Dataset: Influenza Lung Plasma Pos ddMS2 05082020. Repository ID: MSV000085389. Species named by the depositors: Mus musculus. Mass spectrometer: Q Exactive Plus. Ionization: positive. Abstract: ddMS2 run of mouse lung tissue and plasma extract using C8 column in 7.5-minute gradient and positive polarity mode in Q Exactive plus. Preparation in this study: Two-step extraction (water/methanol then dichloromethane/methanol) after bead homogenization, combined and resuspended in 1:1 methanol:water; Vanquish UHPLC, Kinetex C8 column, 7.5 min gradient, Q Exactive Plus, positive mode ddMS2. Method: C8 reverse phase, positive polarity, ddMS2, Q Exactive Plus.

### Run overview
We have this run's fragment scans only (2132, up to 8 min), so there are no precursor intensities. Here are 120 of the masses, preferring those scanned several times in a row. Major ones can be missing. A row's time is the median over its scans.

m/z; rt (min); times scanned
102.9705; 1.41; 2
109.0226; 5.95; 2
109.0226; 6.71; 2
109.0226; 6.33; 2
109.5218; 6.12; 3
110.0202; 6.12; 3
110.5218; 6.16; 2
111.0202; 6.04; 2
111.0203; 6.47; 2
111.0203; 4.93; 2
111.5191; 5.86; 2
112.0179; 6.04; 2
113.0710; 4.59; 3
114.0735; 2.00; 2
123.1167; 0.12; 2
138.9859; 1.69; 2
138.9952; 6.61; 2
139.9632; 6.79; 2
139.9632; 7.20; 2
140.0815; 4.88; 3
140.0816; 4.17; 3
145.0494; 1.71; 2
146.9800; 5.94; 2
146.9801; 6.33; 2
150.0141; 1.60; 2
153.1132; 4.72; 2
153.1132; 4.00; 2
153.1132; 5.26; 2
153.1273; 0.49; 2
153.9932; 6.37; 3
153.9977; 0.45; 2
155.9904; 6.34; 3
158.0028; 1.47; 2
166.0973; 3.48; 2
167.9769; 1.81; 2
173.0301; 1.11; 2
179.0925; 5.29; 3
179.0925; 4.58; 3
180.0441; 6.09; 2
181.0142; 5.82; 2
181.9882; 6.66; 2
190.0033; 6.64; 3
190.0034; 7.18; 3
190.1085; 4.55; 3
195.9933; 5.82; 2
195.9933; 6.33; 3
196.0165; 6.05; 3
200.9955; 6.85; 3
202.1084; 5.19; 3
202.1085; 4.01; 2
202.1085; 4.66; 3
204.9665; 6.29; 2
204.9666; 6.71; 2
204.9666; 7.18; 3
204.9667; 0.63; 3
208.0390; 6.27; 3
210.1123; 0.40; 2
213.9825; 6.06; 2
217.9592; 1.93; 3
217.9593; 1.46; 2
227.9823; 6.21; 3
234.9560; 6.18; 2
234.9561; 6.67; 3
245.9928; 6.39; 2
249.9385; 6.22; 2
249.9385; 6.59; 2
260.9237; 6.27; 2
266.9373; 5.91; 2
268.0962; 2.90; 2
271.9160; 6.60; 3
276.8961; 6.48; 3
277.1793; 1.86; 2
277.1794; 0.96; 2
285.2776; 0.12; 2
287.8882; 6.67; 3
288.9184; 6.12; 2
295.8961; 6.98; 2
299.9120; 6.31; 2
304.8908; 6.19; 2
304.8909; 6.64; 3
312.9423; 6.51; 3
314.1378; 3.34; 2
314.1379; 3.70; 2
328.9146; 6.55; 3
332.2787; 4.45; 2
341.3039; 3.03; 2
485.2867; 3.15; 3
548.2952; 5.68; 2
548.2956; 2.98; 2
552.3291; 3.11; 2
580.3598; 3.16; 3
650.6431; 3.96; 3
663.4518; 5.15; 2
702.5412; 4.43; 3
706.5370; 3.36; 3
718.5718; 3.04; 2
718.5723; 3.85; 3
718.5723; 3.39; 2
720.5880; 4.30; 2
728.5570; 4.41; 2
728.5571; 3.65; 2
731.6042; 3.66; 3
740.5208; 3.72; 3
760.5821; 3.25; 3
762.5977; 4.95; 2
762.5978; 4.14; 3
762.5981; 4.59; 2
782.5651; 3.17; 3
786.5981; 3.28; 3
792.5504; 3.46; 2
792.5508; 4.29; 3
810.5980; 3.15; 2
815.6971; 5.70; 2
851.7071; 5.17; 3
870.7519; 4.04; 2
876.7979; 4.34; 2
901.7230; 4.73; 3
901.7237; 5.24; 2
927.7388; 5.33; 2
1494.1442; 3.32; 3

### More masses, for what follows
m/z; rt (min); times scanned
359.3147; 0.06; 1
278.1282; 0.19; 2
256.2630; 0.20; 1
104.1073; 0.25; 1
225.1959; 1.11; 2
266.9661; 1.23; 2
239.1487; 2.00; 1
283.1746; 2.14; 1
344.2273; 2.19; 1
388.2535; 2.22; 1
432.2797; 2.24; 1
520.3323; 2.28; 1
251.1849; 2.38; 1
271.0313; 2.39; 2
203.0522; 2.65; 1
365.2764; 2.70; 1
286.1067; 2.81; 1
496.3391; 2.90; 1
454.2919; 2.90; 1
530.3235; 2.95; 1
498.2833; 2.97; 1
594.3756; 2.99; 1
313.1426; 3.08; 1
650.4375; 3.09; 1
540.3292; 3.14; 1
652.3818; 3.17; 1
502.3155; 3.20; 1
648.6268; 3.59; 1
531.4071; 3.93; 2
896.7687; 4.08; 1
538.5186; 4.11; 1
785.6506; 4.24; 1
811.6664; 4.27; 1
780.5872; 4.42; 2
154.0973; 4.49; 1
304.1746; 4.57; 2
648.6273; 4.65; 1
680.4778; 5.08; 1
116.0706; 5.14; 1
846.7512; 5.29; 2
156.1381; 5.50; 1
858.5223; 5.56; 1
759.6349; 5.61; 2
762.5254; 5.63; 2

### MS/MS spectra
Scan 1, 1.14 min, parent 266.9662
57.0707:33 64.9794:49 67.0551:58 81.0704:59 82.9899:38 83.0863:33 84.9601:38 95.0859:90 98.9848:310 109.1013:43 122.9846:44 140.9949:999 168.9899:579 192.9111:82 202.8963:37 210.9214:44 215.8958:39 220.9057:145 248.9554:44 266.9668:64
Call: [M+H]+ of C3H8O10P2; best candidate, uncertain: 2,3-Bisphosphoglyceric acid, O=C(O)C(COP(=O)(O)O)OP(=O)(O)O. Confidence 0.65.
Peaks: 266.9668: C3H9O10P2+ precursor | 168.9899: C3H6O6P+ (H3PO4 lost) | 140.9949: C2H6O5P+ | 122.9846: C2H4O4P+ | 98.9848: H4O4P+
Structure candidates for C3H8O10P2 [M+H]+, most likely first: 2,3-Bisphosphoglyceric acid, O=C(O)C(COP(=O)(O)O)OP(=O)(O)O, p=65% | 1,3-Bisphosphoglyceric acid, O=C(OP(=O)(O)O)C(O)COP(=O)(O)O, p=9% | (1,2-dihydroxy-3-oxo-3-phosphonooxypropyl)phosphonic acid, O=C(OP(=O)(O)O)C(O)C(O)P(=O)(O)O, p=3% | other, p=23%

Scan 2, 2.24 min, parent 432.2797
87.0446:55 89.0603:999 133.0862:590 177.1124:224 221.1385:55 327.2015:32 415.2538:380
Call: Likely Nonaethylene glycol, OCCOCCOCCOCCOCCOCCOCCOCCOCCO (C18H38O10, [M+NH4]+). Confidence 0.88. Likely class: Organooxygen compounds.
Peaks: 415.2538: C18H39O10+ (NH3 lost) | 221.1385: C10H21O5+ | 177.1124: C8H17O4+ | 133.0862: C6H13O3+ | 89.0603: C4H9O2+ | 87.0446: C4H7O2+
Structure candidates for C18H38O10 [M+NH4]+, most likely first: Nonaethylene glycol, OCCOCCOCCOCCOCCOCCOCCOCCOCCO, p=88% | other, p=12%

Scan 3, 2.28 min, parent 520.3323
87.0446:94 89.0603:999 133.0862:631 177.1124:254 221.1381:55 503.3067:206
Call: Putatively undecaethylene glycol (C22H46O12, [M+NH4]+): OCCOCCOCCOCCOCCOCCOCCOCCOCCOCCOCCO.
Peaks: 503.3067: C22H47O12+ (NH3 lost) | 177.1124: C8H17O4+ | 133.0862: C6H13O3+ | 89.0603: C4H9O2+ | 87.0446: C4H7O2+

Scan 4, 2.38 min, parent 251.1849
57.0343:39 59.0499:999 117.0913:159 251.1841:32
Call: [M+H]+ of C12H26O5; best candidate, uncertain: Tetrapropylene glycol, CC(O)COC(C)COC(C)COC(C)CO. Confidence 0.53.
Peaks: 251.1841: C12H27O5+ precursor | 117.0913: C6H13O2+ | 59.0499: C3H7O+
Structure candidates for C12H26O5 [M+H]+, most likely first: Tetrapropylene glycol, CC(O)COC(C)COC(C)COC(C)CO, p=53% | CC(O)COCC(C)OC(C)COCC(C)O, p=7% | 1-[2-[2-(2-hydroxypropoxy)propoxy]propoxy]propan-2-ol, CC(O)COCC(C)OCC(C)OCC(C)O, p=6% | 3-[3-[3-(3-hydroxypropoxy)propoxy]propoxy]propan-1-ol, OCCCOCCCOCCCOCCCO, p=4% | other, p=30%

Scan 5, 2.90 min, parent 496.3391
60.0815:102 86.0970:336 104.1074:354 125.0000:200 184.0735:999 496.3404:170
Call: Level 3: LPC 16:0 | C24H50NO7P | [M+H]+.
Peaks: 496.3404: C24H51NO7P+ precursor | 184.0735: C5H15NO4P+ | 125.0000: C2H6O4P+ | 104.1074: C5H14NO+ | 86.0970: C5H12N+ | 60.0815: C3H10N+

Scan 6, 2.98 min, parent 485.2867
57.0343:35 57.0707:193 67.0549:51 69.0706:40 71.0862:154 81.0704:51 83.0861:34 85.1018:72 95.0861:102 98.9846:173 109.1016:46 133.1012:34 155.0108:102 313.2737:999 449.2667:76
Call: [M+H]+ of LPG 16:0, C22H45O9P. Confidence 0.94.
Peaks: 449.2667: C22H42O7P+ (2 H2O lost) | 313.2737: C19H37O3+ | 155.0108: C3H8O5P+ | 109.1016: C8H13+ | 98.9846: H4O4P+ | 95.0861: C7H11+ | 85.1018: C6H13+ | 81.0704: C6H9+ | 71.0862: C5H11+ | 69.0706: C5H9+ | 67.0549: C5H7+ | 57.0707: C4H9+

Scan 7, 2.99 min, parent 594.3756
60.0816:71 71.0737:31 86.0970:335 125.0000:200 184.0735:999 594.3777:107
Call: Likely the lipid PC 21:1;O (C29H57NO9P, [M]+). Confidence 0.85.
Peaks: 594.3777: C29H57NO9P+ precursor | 184.0735: C5H15NO4P+ | 125.0000: C2H6O4P+ | 86.0970: C5H12N+ | 60.0816: C3H10N+

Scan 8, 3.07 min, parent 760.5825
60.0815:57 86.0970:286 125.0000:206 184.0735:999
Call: [M+H]+ of PC 34:1, C42H82NO8P (rule-based lipid annotation).
Peaks: 184.0735: C5H15NO4P+ | 125.0000: C2H6O4P+ | 86.0970: C5H12N+ | 60.0815: C3H10N+

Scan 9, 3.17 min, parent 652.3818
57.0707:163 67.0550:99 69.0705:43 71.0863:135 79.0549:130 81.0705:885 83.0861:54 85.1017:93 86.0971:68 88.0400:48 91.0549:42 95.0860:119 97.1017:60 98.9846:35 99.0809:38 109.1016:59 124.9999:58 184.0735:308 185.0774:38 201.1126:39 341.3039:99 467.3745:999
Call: Tentatively the lipid PS 25:1;O (C31H58NO11P, [M+H]+). Confidence 0.86.
Peaks: 467.3745: C28H51O5+ | 184.0735: C5H15NO4P+ | 124.9999: C2H6O4P+ | 109.1016: C8H13+ | 97.1017: C7H13+ | 95.0860: C7H11+ | 91.0549: C7H7+ | 88.0400: C3H6NO2+ | 86.0971: C5H12N+ | 85.1017: C6H13+ | 83.0861: C6H11+ | 81.0705: C6H9+ | 79.0549: C6H7+ | 71.0863: C5H11+ | 69.0705: C5H9+ | 67.0550: C5H7+ | 57.0707: C4H9+

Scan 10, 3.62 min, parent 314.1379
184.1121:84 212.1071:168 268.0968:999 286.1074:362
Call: Coumarin 314, CCOC(=O)c1cc2cc3c4c(c2oc1=O)CCCN4CCC3; C18H19NO4, [M+H]+. No standard was run. Confidence 0.90.
Peaks: 286.1074: C16H16NO4+ (C2H4 lost) | 268.0968: C16H14NO3+ (C2H6O lost) | 212.1071: C14H14NO+ | 184.1121: C13H14N+
Structure candidates for C18H19NO4 [M+H]+, most likely first: Coumarin 314, CCOC(=O)c1cc2cc3c4c(c2oc1=O)CCCN4CCC3, p=90% | other, p=10%

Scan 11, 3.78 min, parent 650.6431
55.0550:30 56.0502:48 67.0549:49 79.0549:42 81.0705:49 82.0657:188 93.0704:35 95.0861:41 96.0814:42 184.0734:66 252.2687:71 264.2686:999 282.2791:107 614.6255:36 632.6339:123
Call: Level 3: Cer 18:1;O2/24:0 | C42H83NO3 | [M+H]+.
Peaks: 632.6339: C42H82NO2+ (H2O lost) | 282.2791: C18H36NO+ | 264.2686: C18H34N+ | 252.2687: C17H34N+ | 96.0814: C6H10N+ | 95.0861: C7H11+ | 82.0657: C5H8N+ | 81.0705: C6H9+ | 79.0549: C6H7+ | 67.0549: C5H7+ | 56.0502: C3H6N+

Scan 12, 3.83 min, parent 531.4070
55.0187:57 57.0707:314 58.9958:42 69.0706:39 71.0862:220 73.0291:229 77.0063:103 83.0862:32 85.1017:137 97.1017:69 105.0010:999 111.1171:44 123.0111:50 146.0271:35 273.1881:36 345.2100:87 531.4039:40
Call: Level 3: C30H58O5S | [M+H]+ | CCCCCCCCCCCCOC(=O)CCSCCC(=O)OCCCCCCC(O)CCCCC or isomer Chain isomers are possible. Belongs to Organic acids and derivatives / Carboxylic acids and derivatives.
Peaks: 531.4039: C30H59O5S+ precursor | 345.2100: C18H33O4S+ | 123.0111: C3H7O3S+ | 111.1171: C8H15+ | 105.0010: C3H5O2S+ | 97.1017: C7H13+ | 85.1017: C6H13+ | 83.0862: C6H11+ | 77.0063: C2H5OS+ | 73.0291: C3H5O2+ | 71.0862: C5H11+

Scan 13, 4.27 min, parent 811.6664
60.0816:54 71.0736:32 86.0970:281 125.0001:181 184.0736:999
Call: Likely the lipid SM 42:3;O2 (C47H91N2O6P, [M+H]+). Confidence 0.78.
Peaks: 184.0736: C5H15NO4P+ | 125.0001: C2H6O4P+ | 86.0970: C5H12N+ | 60.0816: C3H10N+

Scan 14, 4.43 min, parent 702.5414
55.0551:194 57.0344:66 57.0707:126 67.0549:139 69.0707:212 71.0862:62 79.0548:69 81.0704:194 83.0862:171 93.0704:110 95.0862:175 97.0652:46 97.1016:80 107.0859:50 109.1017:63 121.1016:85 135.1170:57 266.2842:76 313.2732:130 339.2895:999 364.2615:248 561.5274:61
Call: [M+H]+ of PE O-34:2, C39H76NO7P. Confidence 0.92.
Peaks: 561.5274: C37H69O3+ | 364.2615: C18H39NO4P+ | 339.2895: C21H39O3+ | 266.2842: C18H36N+ | 135.1170: C10H15+ | 121.1016: C9H13+ | 109.1017: C8H13+ | 107.0859: C8H11+ | 97.1016: C7H13+ | 97.0652: C6H9O+ | 95.0862: C7H11+ | 93.0704: C7H9+ | 83.0862: C6H11+ | 81.0704: C6H9+ | 79.0548: C6H7+ | 71.0862: C5H11+ | 69.0707: C5H9+ | 67.0549: C5H7+ | 57.0707: C4H9+ | 57.0344: C3H5O+ | 55.0551: C4H7+

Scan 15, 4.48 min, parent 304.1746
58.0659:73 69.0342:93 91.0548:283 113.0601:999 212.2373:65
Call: Likely C=C(C)C(=O)OCCOCCOCCOC(=O)C(=C)C (C14H22O6, [M+NH4]+). Confidence 0.75. Likely class: Carboxylic acids and derivatives.
Peaks: 113.0601: C6H9O2+ | 91.0548: C7H7+ | 69.0342: C4H5O+
Structure candidates for C14H22O6 [M+NH4]+, most likely first: C=C(C)C(=O)OCCOCCOCCOC(=O)C(=C)C, p=75% | other, p=25%

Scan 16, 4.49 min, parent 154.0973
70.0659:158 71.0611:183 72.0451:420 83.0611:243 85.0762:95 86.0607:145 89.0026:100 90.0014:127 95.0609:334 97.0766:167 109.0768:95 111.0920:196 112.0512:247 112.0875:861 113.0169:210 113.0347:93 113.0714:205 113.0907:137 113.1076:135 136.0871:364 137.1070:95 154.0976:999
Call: [M+H]+ of C7H11N3O; best candidate, uncertain: N-Acetylhistamine, CC(=O)NCCc1c[nH]cn1. Confidence 0.62.
Peaks: 154.0976: C7H12N3O+ precursor | 136.0871: C7H10N3+ (H2O lost) | 113.0714: C5H9N2O+ (C2H3N lost) | 112.0875: C5H10N3+ (C2H2O lost) | 112.0512: C4H6N3O+ (C3H6 lost) | 111.0920: C6H11N2+ (HNCO lost) | 109.0768: C6H9N2+ (CH3NO lost) | 97.0766: C5H9N2+ (C2H3NO lost) | 95.0609: C5H7N2+ (C2H5NO lost) | 86.0607: C4H8NO+ (C3H4N2 lost) | 85.0762: C4H9N2+ (C3H3NO lost) | 83.0611: C4H7N2+ (C3H5NO lost) | 72.0451: C3H6NO+ (C4H6N2 lost) | 71.0611: C3H7N2+ (C4H5NO lost) | 70.0659: C4H8N+ (C3H4N2O lost)
Structure candidates for C7H11N3O [M+H]+, most likely first: N-Acetylhistamine, CC(=O)NCCc1c[nH]cn1, p=62% | other, p=38%

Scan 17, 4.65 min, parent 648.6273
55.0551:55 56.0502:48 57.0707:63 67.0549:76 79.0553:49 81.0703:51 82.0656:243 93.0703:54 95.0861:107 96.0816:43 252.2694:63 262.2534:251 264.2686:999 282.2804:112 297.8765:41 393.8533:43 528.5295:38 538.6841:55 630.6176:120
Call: Fragments are those of a ceramide. Mass fits Cer 18:1;O2/24:1, C42H81NO3, as [M+H]+.
Peaks: 282.2804: C18H36NO+ | 264.2686: C18H34N+ | 262.2534: C18H32N+ | 252.2694: C17H34N+ | 96.0816: C6H10N+ | 95.0861: C7H11+ | 93.0703: C7H9+ | 82.0656: C5H8N+ | 81.0703: C6H9+ | 79.0553: C6H7+ | 67.0549: C5H7+ | 57.0707: C4H9+ | 56.0502: C3H6N+ | 55.0551: C4H7+

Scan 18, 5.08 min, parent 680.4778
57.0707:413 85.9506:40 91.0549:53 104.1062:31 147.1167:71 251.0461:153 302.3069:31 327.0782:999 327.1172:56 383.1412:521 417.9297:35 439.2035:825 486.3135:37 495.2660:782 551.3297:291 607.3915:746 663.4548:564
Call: Likely Tris(2,4-di-tert-butylphenyl)phosphate, CC(C)(C)c1ccc(OP(=O)(Oc2ccc(C(C)(C)C)cc2C(C)(C)C)Oc2ccc(C(C)(C)C)cc2C(C)(C)C)c(C(C)(C)C)c1 (C42H63O4P, [M+NH4]+). Confidence 0.71.
Peaks: 663.4548: C42H64O4P+ (NH3 lost) | 607.3915: C38H56O4P+ (C4H11N lost) | 551.3297: C34H48O4P+ | 495.2660: C30H40O4P+ | 439.2035: C26H32O4P+ | 383.1412: C22H24O4P+ | 327.0782: C18H16O4P+ | 147.1167: C11H15+ | 91.0549: C7H7+ | 57.0707: C4H9+
Structure candidates for C42H63O4P [M+NH4]+, most likely first: Tris(2,4-di-tert-butylphenyl)phosphate, CC(C)(C)c1ccc(OP(=O)(Oc2ccc(C(C)(C)C)cc2C(C)(C)C)Oc2ccc(C(C)(C)C)cc2C(C)(C)C)c(C(C)(C)C)c1, p=71% | other, p=29%

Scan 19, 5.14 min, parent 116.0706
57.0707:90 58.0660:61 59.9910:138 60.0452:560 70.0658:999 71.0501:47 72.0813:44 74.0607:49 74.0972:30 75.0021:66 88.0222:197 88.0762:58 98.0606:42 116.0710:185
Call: Likely Proline, O=C(O)C1CCCN1 (C5H9NO2, [M+H]+). Confidence 0.84. Likely class: Carboxylic acids and derivatives.
Peaks: 116.0710: C5H10NO2+ precursor | 98.0606: C5H8NO+ (H2O lost) | 88.0762: C4H10NO+ (CO lost) | 74.0607: C3H8NO+ (C2H2O lost) | 72.0813: C4H10N+ (CO2 lost) | 71.0501: C4H7O+ (CH3NO lost) | 70.0658: C4H8N+ pyrrolinium (proline/pyrrolidine immonium) | 60.0452: C2H6NO+ (C3H4O lost) | 58.0660: C3H8N+ (C2H2O2 lost) | 57.0707: C4H9+ (CHNO2 lost)
Structure candidates for C5H9NO2 [M+H]+, most likely first: Proline, O=C(O)C1CCCN1, p=84% | other, p=16%

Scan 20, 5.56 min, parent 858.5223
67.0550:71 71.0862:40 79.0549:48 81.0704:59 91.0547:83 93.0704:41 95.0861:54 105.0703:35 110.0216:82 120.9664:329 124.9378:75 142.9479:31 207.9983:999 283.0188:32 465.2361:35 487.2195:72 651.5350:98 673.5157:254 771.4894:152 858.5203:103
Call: Likely the lipid PS 40:6 (C46H78NO10P, [M+Na]+). This ion alone may not settle the call. Confidence 0.71.
Peaks: 858.5203: C46H78NNaO10P+ precursor | 207.9983: C3H8NNaO6P+ | 110.0216: C3H5NNaO2+ | 95.0861: C7H11+ | 93.0704: C7H9+ | 91.0547: C7H7+ | 81.0704: C6H9+ | 79.0549: C6H7+ | 67.0550: C5H7+

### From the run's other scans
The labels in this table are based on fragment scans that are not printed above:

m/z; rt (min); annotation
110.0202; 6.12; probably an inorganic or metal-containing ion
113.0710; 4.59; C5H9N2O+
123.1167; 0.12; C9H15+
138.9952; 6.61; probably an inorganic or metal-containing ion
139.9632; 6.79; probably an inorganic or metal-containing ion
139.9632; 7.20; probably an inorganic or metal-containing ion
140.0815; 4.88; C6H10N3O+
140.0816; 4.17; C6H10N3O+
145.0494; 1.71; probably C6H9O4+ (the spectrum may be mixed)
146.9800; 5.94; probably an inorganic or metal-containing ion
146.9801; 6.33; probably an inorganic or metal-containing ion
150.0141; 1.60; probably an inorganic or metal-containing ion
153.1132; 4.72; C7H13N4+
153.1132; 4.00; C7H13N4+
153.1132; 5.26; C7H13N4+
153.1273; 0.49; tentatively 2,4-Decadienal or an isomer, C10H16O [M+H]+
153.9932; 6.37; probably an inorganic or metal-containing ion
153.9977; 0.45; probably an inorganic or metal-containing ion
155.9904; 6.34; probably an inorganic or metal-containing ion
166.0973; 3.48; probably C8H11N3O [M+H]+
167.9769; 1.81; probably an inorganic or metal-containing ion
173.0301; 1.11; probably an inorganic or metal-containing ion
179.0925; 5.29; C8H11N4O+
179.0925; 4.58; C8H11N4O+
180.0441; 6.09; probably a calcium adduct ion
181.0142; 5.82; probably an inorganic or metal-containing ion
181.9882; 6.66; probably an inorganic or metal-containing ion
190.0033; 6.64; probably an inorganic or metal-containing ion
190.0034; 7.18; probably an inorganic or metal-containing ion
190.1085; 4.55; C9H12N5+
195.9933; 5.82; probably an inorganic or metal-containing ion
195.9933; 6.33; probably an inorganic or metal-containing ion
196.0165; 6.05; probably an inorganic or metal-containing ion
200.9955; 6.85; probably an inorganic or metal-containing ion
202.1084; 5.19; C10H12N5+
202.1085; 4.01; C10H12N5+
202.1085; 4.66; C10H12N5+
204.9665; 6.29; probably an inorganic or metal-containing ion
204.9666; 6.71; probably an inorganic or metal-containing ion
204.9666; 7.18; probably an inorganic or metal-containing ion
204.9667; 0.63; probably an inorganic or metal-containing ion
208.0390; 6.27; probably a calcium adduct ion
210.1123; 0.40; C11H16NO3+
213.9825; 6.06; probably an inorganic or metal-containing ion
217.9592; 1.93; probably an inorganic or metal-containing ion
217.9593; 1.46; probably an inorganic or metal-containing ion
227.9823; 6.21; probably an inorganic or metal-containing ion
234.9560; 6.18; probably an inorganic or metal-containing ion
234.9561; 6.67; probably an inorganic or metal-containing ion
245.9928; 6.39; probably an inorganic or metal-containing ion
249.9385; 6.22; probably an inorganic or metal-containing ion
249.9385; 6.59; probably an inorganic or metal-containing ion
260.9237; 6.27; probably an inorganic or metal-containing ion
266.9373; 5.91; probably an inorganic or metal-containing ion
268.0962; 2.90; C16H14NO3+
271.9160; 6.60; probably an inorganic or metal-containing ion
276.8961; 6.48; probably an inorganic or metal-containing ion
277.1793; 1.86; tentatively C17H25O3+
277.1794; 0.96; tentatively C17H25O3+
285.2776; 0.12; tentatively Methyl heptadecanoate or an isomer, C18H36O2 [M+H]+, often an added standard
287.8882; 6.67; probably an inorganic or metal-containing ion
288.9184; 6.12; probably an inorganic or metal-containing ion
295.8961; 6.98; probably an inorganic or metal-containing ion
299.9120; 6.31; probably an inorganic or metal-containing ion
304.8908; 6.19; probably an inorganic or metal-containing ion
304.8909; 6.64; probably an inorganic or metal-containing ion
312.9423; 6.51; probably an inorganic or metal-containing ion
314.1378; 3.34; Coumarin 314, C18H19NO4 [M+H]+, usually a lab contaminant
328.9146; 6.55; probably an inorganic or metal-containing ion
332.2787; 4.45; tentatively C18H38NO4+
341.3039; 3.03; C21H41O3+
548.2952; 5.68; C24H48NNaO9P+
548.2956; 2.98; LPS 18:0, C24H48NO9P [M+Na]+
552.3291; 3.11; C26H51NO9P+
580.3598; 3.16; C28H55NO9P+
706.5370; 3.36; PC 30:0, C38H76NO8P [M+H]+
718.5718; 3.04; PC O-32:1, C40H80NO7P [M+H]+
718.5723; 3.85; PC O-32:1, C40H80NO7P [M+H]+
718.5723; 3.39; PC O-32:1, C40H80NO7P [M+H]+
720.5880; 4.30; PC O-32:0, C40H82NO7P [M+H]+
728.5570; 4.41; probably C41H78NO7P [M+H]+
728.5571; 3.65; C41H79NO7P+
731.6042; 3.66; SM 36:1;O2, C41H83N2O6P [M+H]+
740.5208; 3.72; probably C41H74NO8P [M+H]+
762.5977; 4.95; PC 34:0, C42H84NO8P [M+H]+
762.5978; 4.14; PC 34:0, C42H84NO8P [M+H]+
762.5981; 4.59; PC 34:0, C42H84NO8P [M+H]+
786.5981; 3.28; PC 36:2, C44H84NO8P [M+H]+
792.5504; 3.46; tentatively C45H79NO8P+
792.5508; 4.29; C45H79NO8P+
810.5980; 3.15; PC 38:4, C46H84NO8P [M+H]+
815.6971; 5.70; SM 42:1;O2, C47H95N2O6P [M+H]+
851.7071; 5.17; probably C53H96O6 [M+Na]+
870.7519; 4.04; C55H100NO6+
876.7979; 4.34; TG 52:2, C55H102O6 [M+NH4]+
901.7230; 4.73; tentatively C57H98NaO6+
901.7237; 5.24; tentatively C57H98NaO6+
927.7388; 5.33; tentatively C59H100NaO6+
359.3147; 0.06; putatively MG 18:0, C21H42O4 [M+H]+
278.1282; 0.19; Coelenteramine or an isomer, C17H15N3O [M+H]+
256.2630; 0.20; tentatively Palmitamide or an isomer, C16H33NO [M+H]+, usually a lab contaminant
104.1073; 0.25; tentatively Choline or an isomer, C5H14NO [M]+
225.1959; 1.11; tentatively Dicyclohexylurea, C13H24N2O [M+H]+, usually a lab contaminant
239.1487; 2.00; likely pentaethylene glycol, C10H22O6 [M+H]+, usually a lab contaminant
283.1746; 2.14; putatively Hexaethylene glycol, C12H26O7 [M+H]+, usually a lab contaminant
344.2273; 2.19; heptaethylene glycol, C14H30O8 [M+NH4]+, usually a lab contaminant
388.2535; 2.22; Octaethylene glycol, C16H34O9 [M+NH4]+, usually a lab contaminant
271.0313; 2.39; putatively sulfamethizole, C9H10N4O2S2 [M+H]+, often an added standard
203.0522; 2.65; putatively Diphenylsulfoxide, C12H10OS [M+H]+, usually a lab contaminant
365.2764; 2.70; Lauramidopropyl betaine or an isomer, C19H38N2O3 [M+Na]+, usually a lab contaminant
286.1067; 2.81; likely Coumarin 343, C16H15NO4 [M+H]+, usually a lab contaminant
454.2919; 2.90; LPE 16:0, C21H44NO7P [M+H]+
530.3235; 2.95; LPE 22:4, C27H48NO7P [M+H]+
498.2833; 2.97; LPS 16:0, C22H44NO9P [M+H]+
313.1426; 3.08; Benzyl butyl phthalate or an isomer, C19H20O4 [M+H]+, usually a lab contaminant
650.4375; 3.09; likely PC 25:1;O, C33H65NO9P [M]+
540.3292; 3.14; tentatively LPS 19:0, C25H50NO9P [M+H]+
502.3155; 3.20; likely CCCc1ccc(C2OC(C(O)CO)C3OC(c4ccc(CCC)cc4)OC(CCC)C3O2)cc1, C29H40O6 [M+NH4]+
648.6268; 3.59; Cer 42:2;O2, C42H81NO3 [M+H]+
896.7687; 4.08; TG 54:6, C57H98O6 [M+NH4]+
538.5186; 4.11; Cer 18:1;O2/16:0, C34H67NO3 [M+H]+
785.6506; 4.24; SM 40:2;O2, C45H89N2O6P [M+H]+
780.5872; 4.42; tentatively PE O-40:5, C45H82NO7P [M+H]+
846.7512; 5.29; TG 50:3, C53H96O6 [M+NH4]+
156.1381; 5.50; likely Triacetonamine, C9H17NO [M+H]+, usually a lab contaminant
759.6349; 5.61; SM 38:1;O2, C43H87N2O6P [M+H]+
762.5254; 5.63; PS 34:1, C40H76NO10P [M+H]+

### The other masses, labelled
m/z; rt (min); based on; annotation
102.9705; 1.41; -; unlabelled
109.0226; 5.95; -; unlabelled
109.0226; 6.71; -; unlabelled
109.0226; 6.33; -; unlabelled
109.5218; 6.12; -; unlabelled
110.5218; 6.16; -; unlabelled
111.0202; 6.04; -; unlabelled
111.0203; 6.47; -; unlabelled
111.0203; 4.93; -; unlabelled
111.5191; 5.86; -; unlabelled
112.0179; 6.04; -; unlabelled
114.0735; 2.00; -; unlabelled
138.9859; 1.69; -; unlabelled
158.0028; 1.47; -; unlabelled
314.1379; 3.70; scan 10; Coumarin 314, C18H19NO4 [M+H]+, usually a lab contaminant
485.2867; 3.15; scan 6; LPG 16:0, C22H45O9P [M+H]+
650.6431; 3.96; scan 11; Cer 18:1;O2/24:0, C42H83NO3 [M+H]+
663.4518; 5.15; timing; probably [M+H]+ of the molecule that gives 680.4778 (likely Tris(2,4-di-tert-butylphenyl)phosphate), usually a lab contaminant
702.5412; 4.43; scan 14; PE O-34:2, C39H76NO7P [M+H]+
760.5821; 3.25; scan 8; PC 34:1, C42H82NO8P [M+H]+
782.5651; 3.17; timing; probably [M+Na]+ of the molecule that gives 760.5821 (PC 34:1)
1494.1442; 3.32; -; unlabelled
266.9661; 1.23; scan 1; tentatively 2,3-Bisphosphoglyceric acid, C3H8O10P2 [M+H]+
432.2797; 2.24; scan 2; likely Nonaethylene glycol, C18H38O10 [M+NH4]+, usually a lab contaminant
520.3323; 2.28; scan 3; putatively undecaethylene glycol, C22H46O12 [M+NH4]+, usually a lab contaminant
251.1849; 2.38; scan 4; tentatively Tetrapropylene glycol, C12H26O5 [M+H]+, usually a lab contaminant
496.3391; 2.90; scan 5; LPC 16:0, C24H50NO7P [M+H]+
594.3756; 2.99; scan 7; likely PC 21:1;O, C29H57NO9P [M]+
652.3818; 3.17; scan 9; tentatively PS 25:1;O, C31H58NO11P [M+H]+
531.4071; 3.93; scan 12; tentatively CCCCCCCCCCCCOC(=O)CCSCCC(=O)OCCCCCCC(O)CCCCC or an isomer, C30H58O5S [M+H]+, usually a lab contaminant
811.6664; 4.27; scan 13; likely SM 42:3;O2, C47H91N2O6P [M+H]+
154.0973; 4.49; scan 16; tentatively N-Acetylhistamine, C7H11N3O [M+H]+
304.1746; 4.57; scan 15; likely C=C(C)C(=O)OCCOCCOCCOC(=O)C(=C)C, C14H22O6 [M+NH4]+, usually a lab contaminant
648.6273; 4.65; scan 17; Cer 18:1;O2/24:1, C42H81NO3 [M+H]+
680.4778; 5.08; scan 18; likely Tris(2,4-di-tert-butylphenyl)phosphate, C42H63O4P [M+NH4]+, usually a lab contaminant
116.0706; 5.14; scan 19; likely Proline, C5H9NO2 [M+H]+
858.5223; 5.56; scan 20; likely PS 40:6, C46H78NO10P [M+Na]+

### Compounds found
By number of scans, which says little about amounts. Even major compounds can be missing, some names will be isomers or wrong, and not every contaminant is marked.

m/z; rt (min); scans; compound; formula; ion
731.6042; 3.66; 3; SM 36:1;O2; C41H83N2O6P; [M+H]+
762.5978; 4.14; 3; PC 34:0; C42H84NO8P; [M+H]+
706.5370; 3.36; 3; PC 30:0; C38H76NO8P; [M+H]+
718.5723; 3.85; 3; PC O-32:1; C40H80NO7P; [M+H]+
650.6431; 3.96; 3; Cer 18:1;O2/24:0; C42H83NO3; [M+H]+
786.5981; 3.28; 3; PC 36:2; C44H84NO8P; [M+H]+
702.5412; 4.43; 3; PE O-34:2; C39H76NO7P; [M+H]+
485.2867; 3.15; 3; LPG 16:0; C22H45O9P; [M+H]+
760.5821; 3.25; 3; PC 34:1; C42H82NO8P; [M+H]+
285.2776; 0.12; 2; tentatively Methyl heptadecanoate or an isomer, often an added standard; C18H36O2; [M+H]+
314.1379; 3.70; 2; Coumarin 314, usually a lab contaminant; C18H19NO4; [M+H]+
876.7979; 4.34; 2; TG 52:2; C55H102O6; [M+NH4]+
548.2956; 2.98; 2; LPS 18:0; C24H48NO9P; [M+Na]+
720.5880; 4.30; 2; PC O-32:0; C40H82NO7P; [M+H]+
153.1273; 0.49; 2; tentatively 2,4-Decadienal or an isomer; C10H16O; [M+H]+
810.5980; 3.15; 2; PC 38:4; C46H84NO8P; [M+H]+
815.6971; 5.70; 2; SM 42:1;O2; C47H95N2O6P; [M+H]+
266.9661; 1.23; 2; tentatively 2,3-Bisphosphoglyceric acid; C3H8O10P2; [M+H]+
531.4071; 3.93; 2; tentatively CCCCCCCCCCCCOC(=O)CCSCCC(=O)OCCCCCCC(O)CCCCC or an isomer, usually a lab contaminant; C30H58O5S; [M+H]+
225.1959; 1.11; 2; tentatively Dicyclohexylurea, usually a lab contaminant; C13H24N2O; [M+H]+
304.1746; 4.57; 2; likely C=C(C)C(=O)OCCOCCOCCOC(=O)C(=C)C, usually a lab contaminant; C14H22O6; [M+NH4]+
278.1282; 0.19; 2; Coelenteramine or an isomer; C17H15N3O; [M+H]+
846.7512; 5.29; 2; TG 50:3; C53H96O6; [M+NH4]+
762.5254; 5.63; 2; PS 34:1; C40H76NO10P; [M+H]+
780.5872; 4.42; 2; tentatively PE O-40:5; C45H82NO7P; [M+H]+
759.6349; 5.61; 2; SM 38:1;O2; C43H87N2O6P; [M+H]+
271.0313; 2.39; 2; putatively sulfamethizole, often an added standard; C9H10N4O2S2; [M+H]+
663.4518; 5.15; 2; likely Tris(2,4-di-tert-butylphenyl)phosphate, usually a lab contaminant; C42H63O4P; probably [M+H]+
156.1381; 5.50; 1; likely Triacetonamine, usually a lab contaminant; C9H17NO; [M+H]+
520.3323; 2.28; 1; putatively undecaethylene glycol, usually a lab contaminant; C22H46O12; [M+NH4]+
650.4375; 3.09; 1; likely PC 25:1;O; C33H65NO9P; [M]+
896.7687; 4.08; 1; TG 54:6; C57H98O6; [M+NH4]+
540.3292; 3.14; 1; tentatively LPS 19:0; C25H50NO9P; [M+H]+
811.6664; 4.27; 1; likely SM 42:3;O2; C47H91N2O6P; [M+H]+
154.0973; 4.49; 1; tentatively N-Acetylhistamine; C7H11N3O; [M+H]+
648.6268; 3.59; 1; Cer 42:2;O2; C42H81NO3; [M+H]+
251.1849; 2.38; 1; tentatively Tetrapropylene glycol, usually a lab contaminant; C12H26O5; [M+H]+
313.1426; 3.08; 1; Benzyl butyl phthalate or an isomer, usually a lab contaminant; C19H20O4; [M+H]+
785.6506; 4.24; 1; SM 40:2;O2; C45H89N2O6P; [M+H]+
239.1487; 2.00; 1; likely pentaethylene glycol, usually a lab contaminant; C10H22O6; [M+H]+
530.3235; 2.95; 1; LPE 22:4; C27H48NO7P; [M+H]+
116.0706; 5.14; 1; likely Proline; C5H9NO2; [M+H]+
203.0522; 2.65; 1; putatively Diphenylsulfoxide, usually a lab contaminant; C12H10OS; [M+H]+
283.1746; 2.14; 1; putatively Hexaethylene glycol, usually a lab contaminant; C12H26O7; [M+H]+
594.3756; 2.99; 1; likely PC 21:1;O; C29H57NO9P; [M]+
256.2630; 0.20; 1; tentatively Palmitamide or an isomer, usually a lab contaminant; C16H33NO; [M+H]+
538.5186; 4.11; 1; Cer 18:1;O2/16:0; C34H67NO3; [M+H]+
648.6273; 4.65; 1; Cer 18:1;O2/24:1; C42H81NO3; [M+H]+
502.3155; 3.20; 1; likely CCCc1ccc(C2OC(C(O)CO)C3OC(c4ccc(CCC)cc4)OC(CCC)C3O2)cc1; C29H40O6; [M+NH4]+
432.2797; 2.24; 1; likely Nonaethylene glycol, usually a lab contaminant; C18H38O10; [M+NH4]+
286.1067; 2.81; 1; likely Coumarin 343, usually a lab contaminant; C16H15NO4; [M+H]+
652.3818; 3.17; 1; tentatively PS 25:1;O; C31H58NO11P; [M+H]+
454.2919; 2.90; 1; LPE 16:0; C21H44NO7P; [M+H]+
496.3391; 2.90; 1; LPC 16:0; C24H50NO7P; [M+H]+
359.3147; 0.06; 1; putatively MG 18:0; C21H42O4; [M+H]+
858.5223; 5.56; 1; likely PS 40:6; C46H78NO10P; [M+Na]+
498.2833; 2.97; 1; LPS 16:0; C22H44NO9P; [M+H]+
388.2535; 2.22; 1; Octaethylene glycol, usually a lab contaminant; C16H34O9; [M+NH4]+
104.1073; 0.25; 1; tentatively Choline or an isomer; C5H14NO; [M]+
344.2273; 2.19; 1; heptaethylene glycol, usually a lab contaminant; C14H30O8; [M+NH4]+
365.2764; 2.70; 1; Lauramidopropyl betaine or an isomer, usually a lab contaminant; C19H38N2O3; [M+Na]+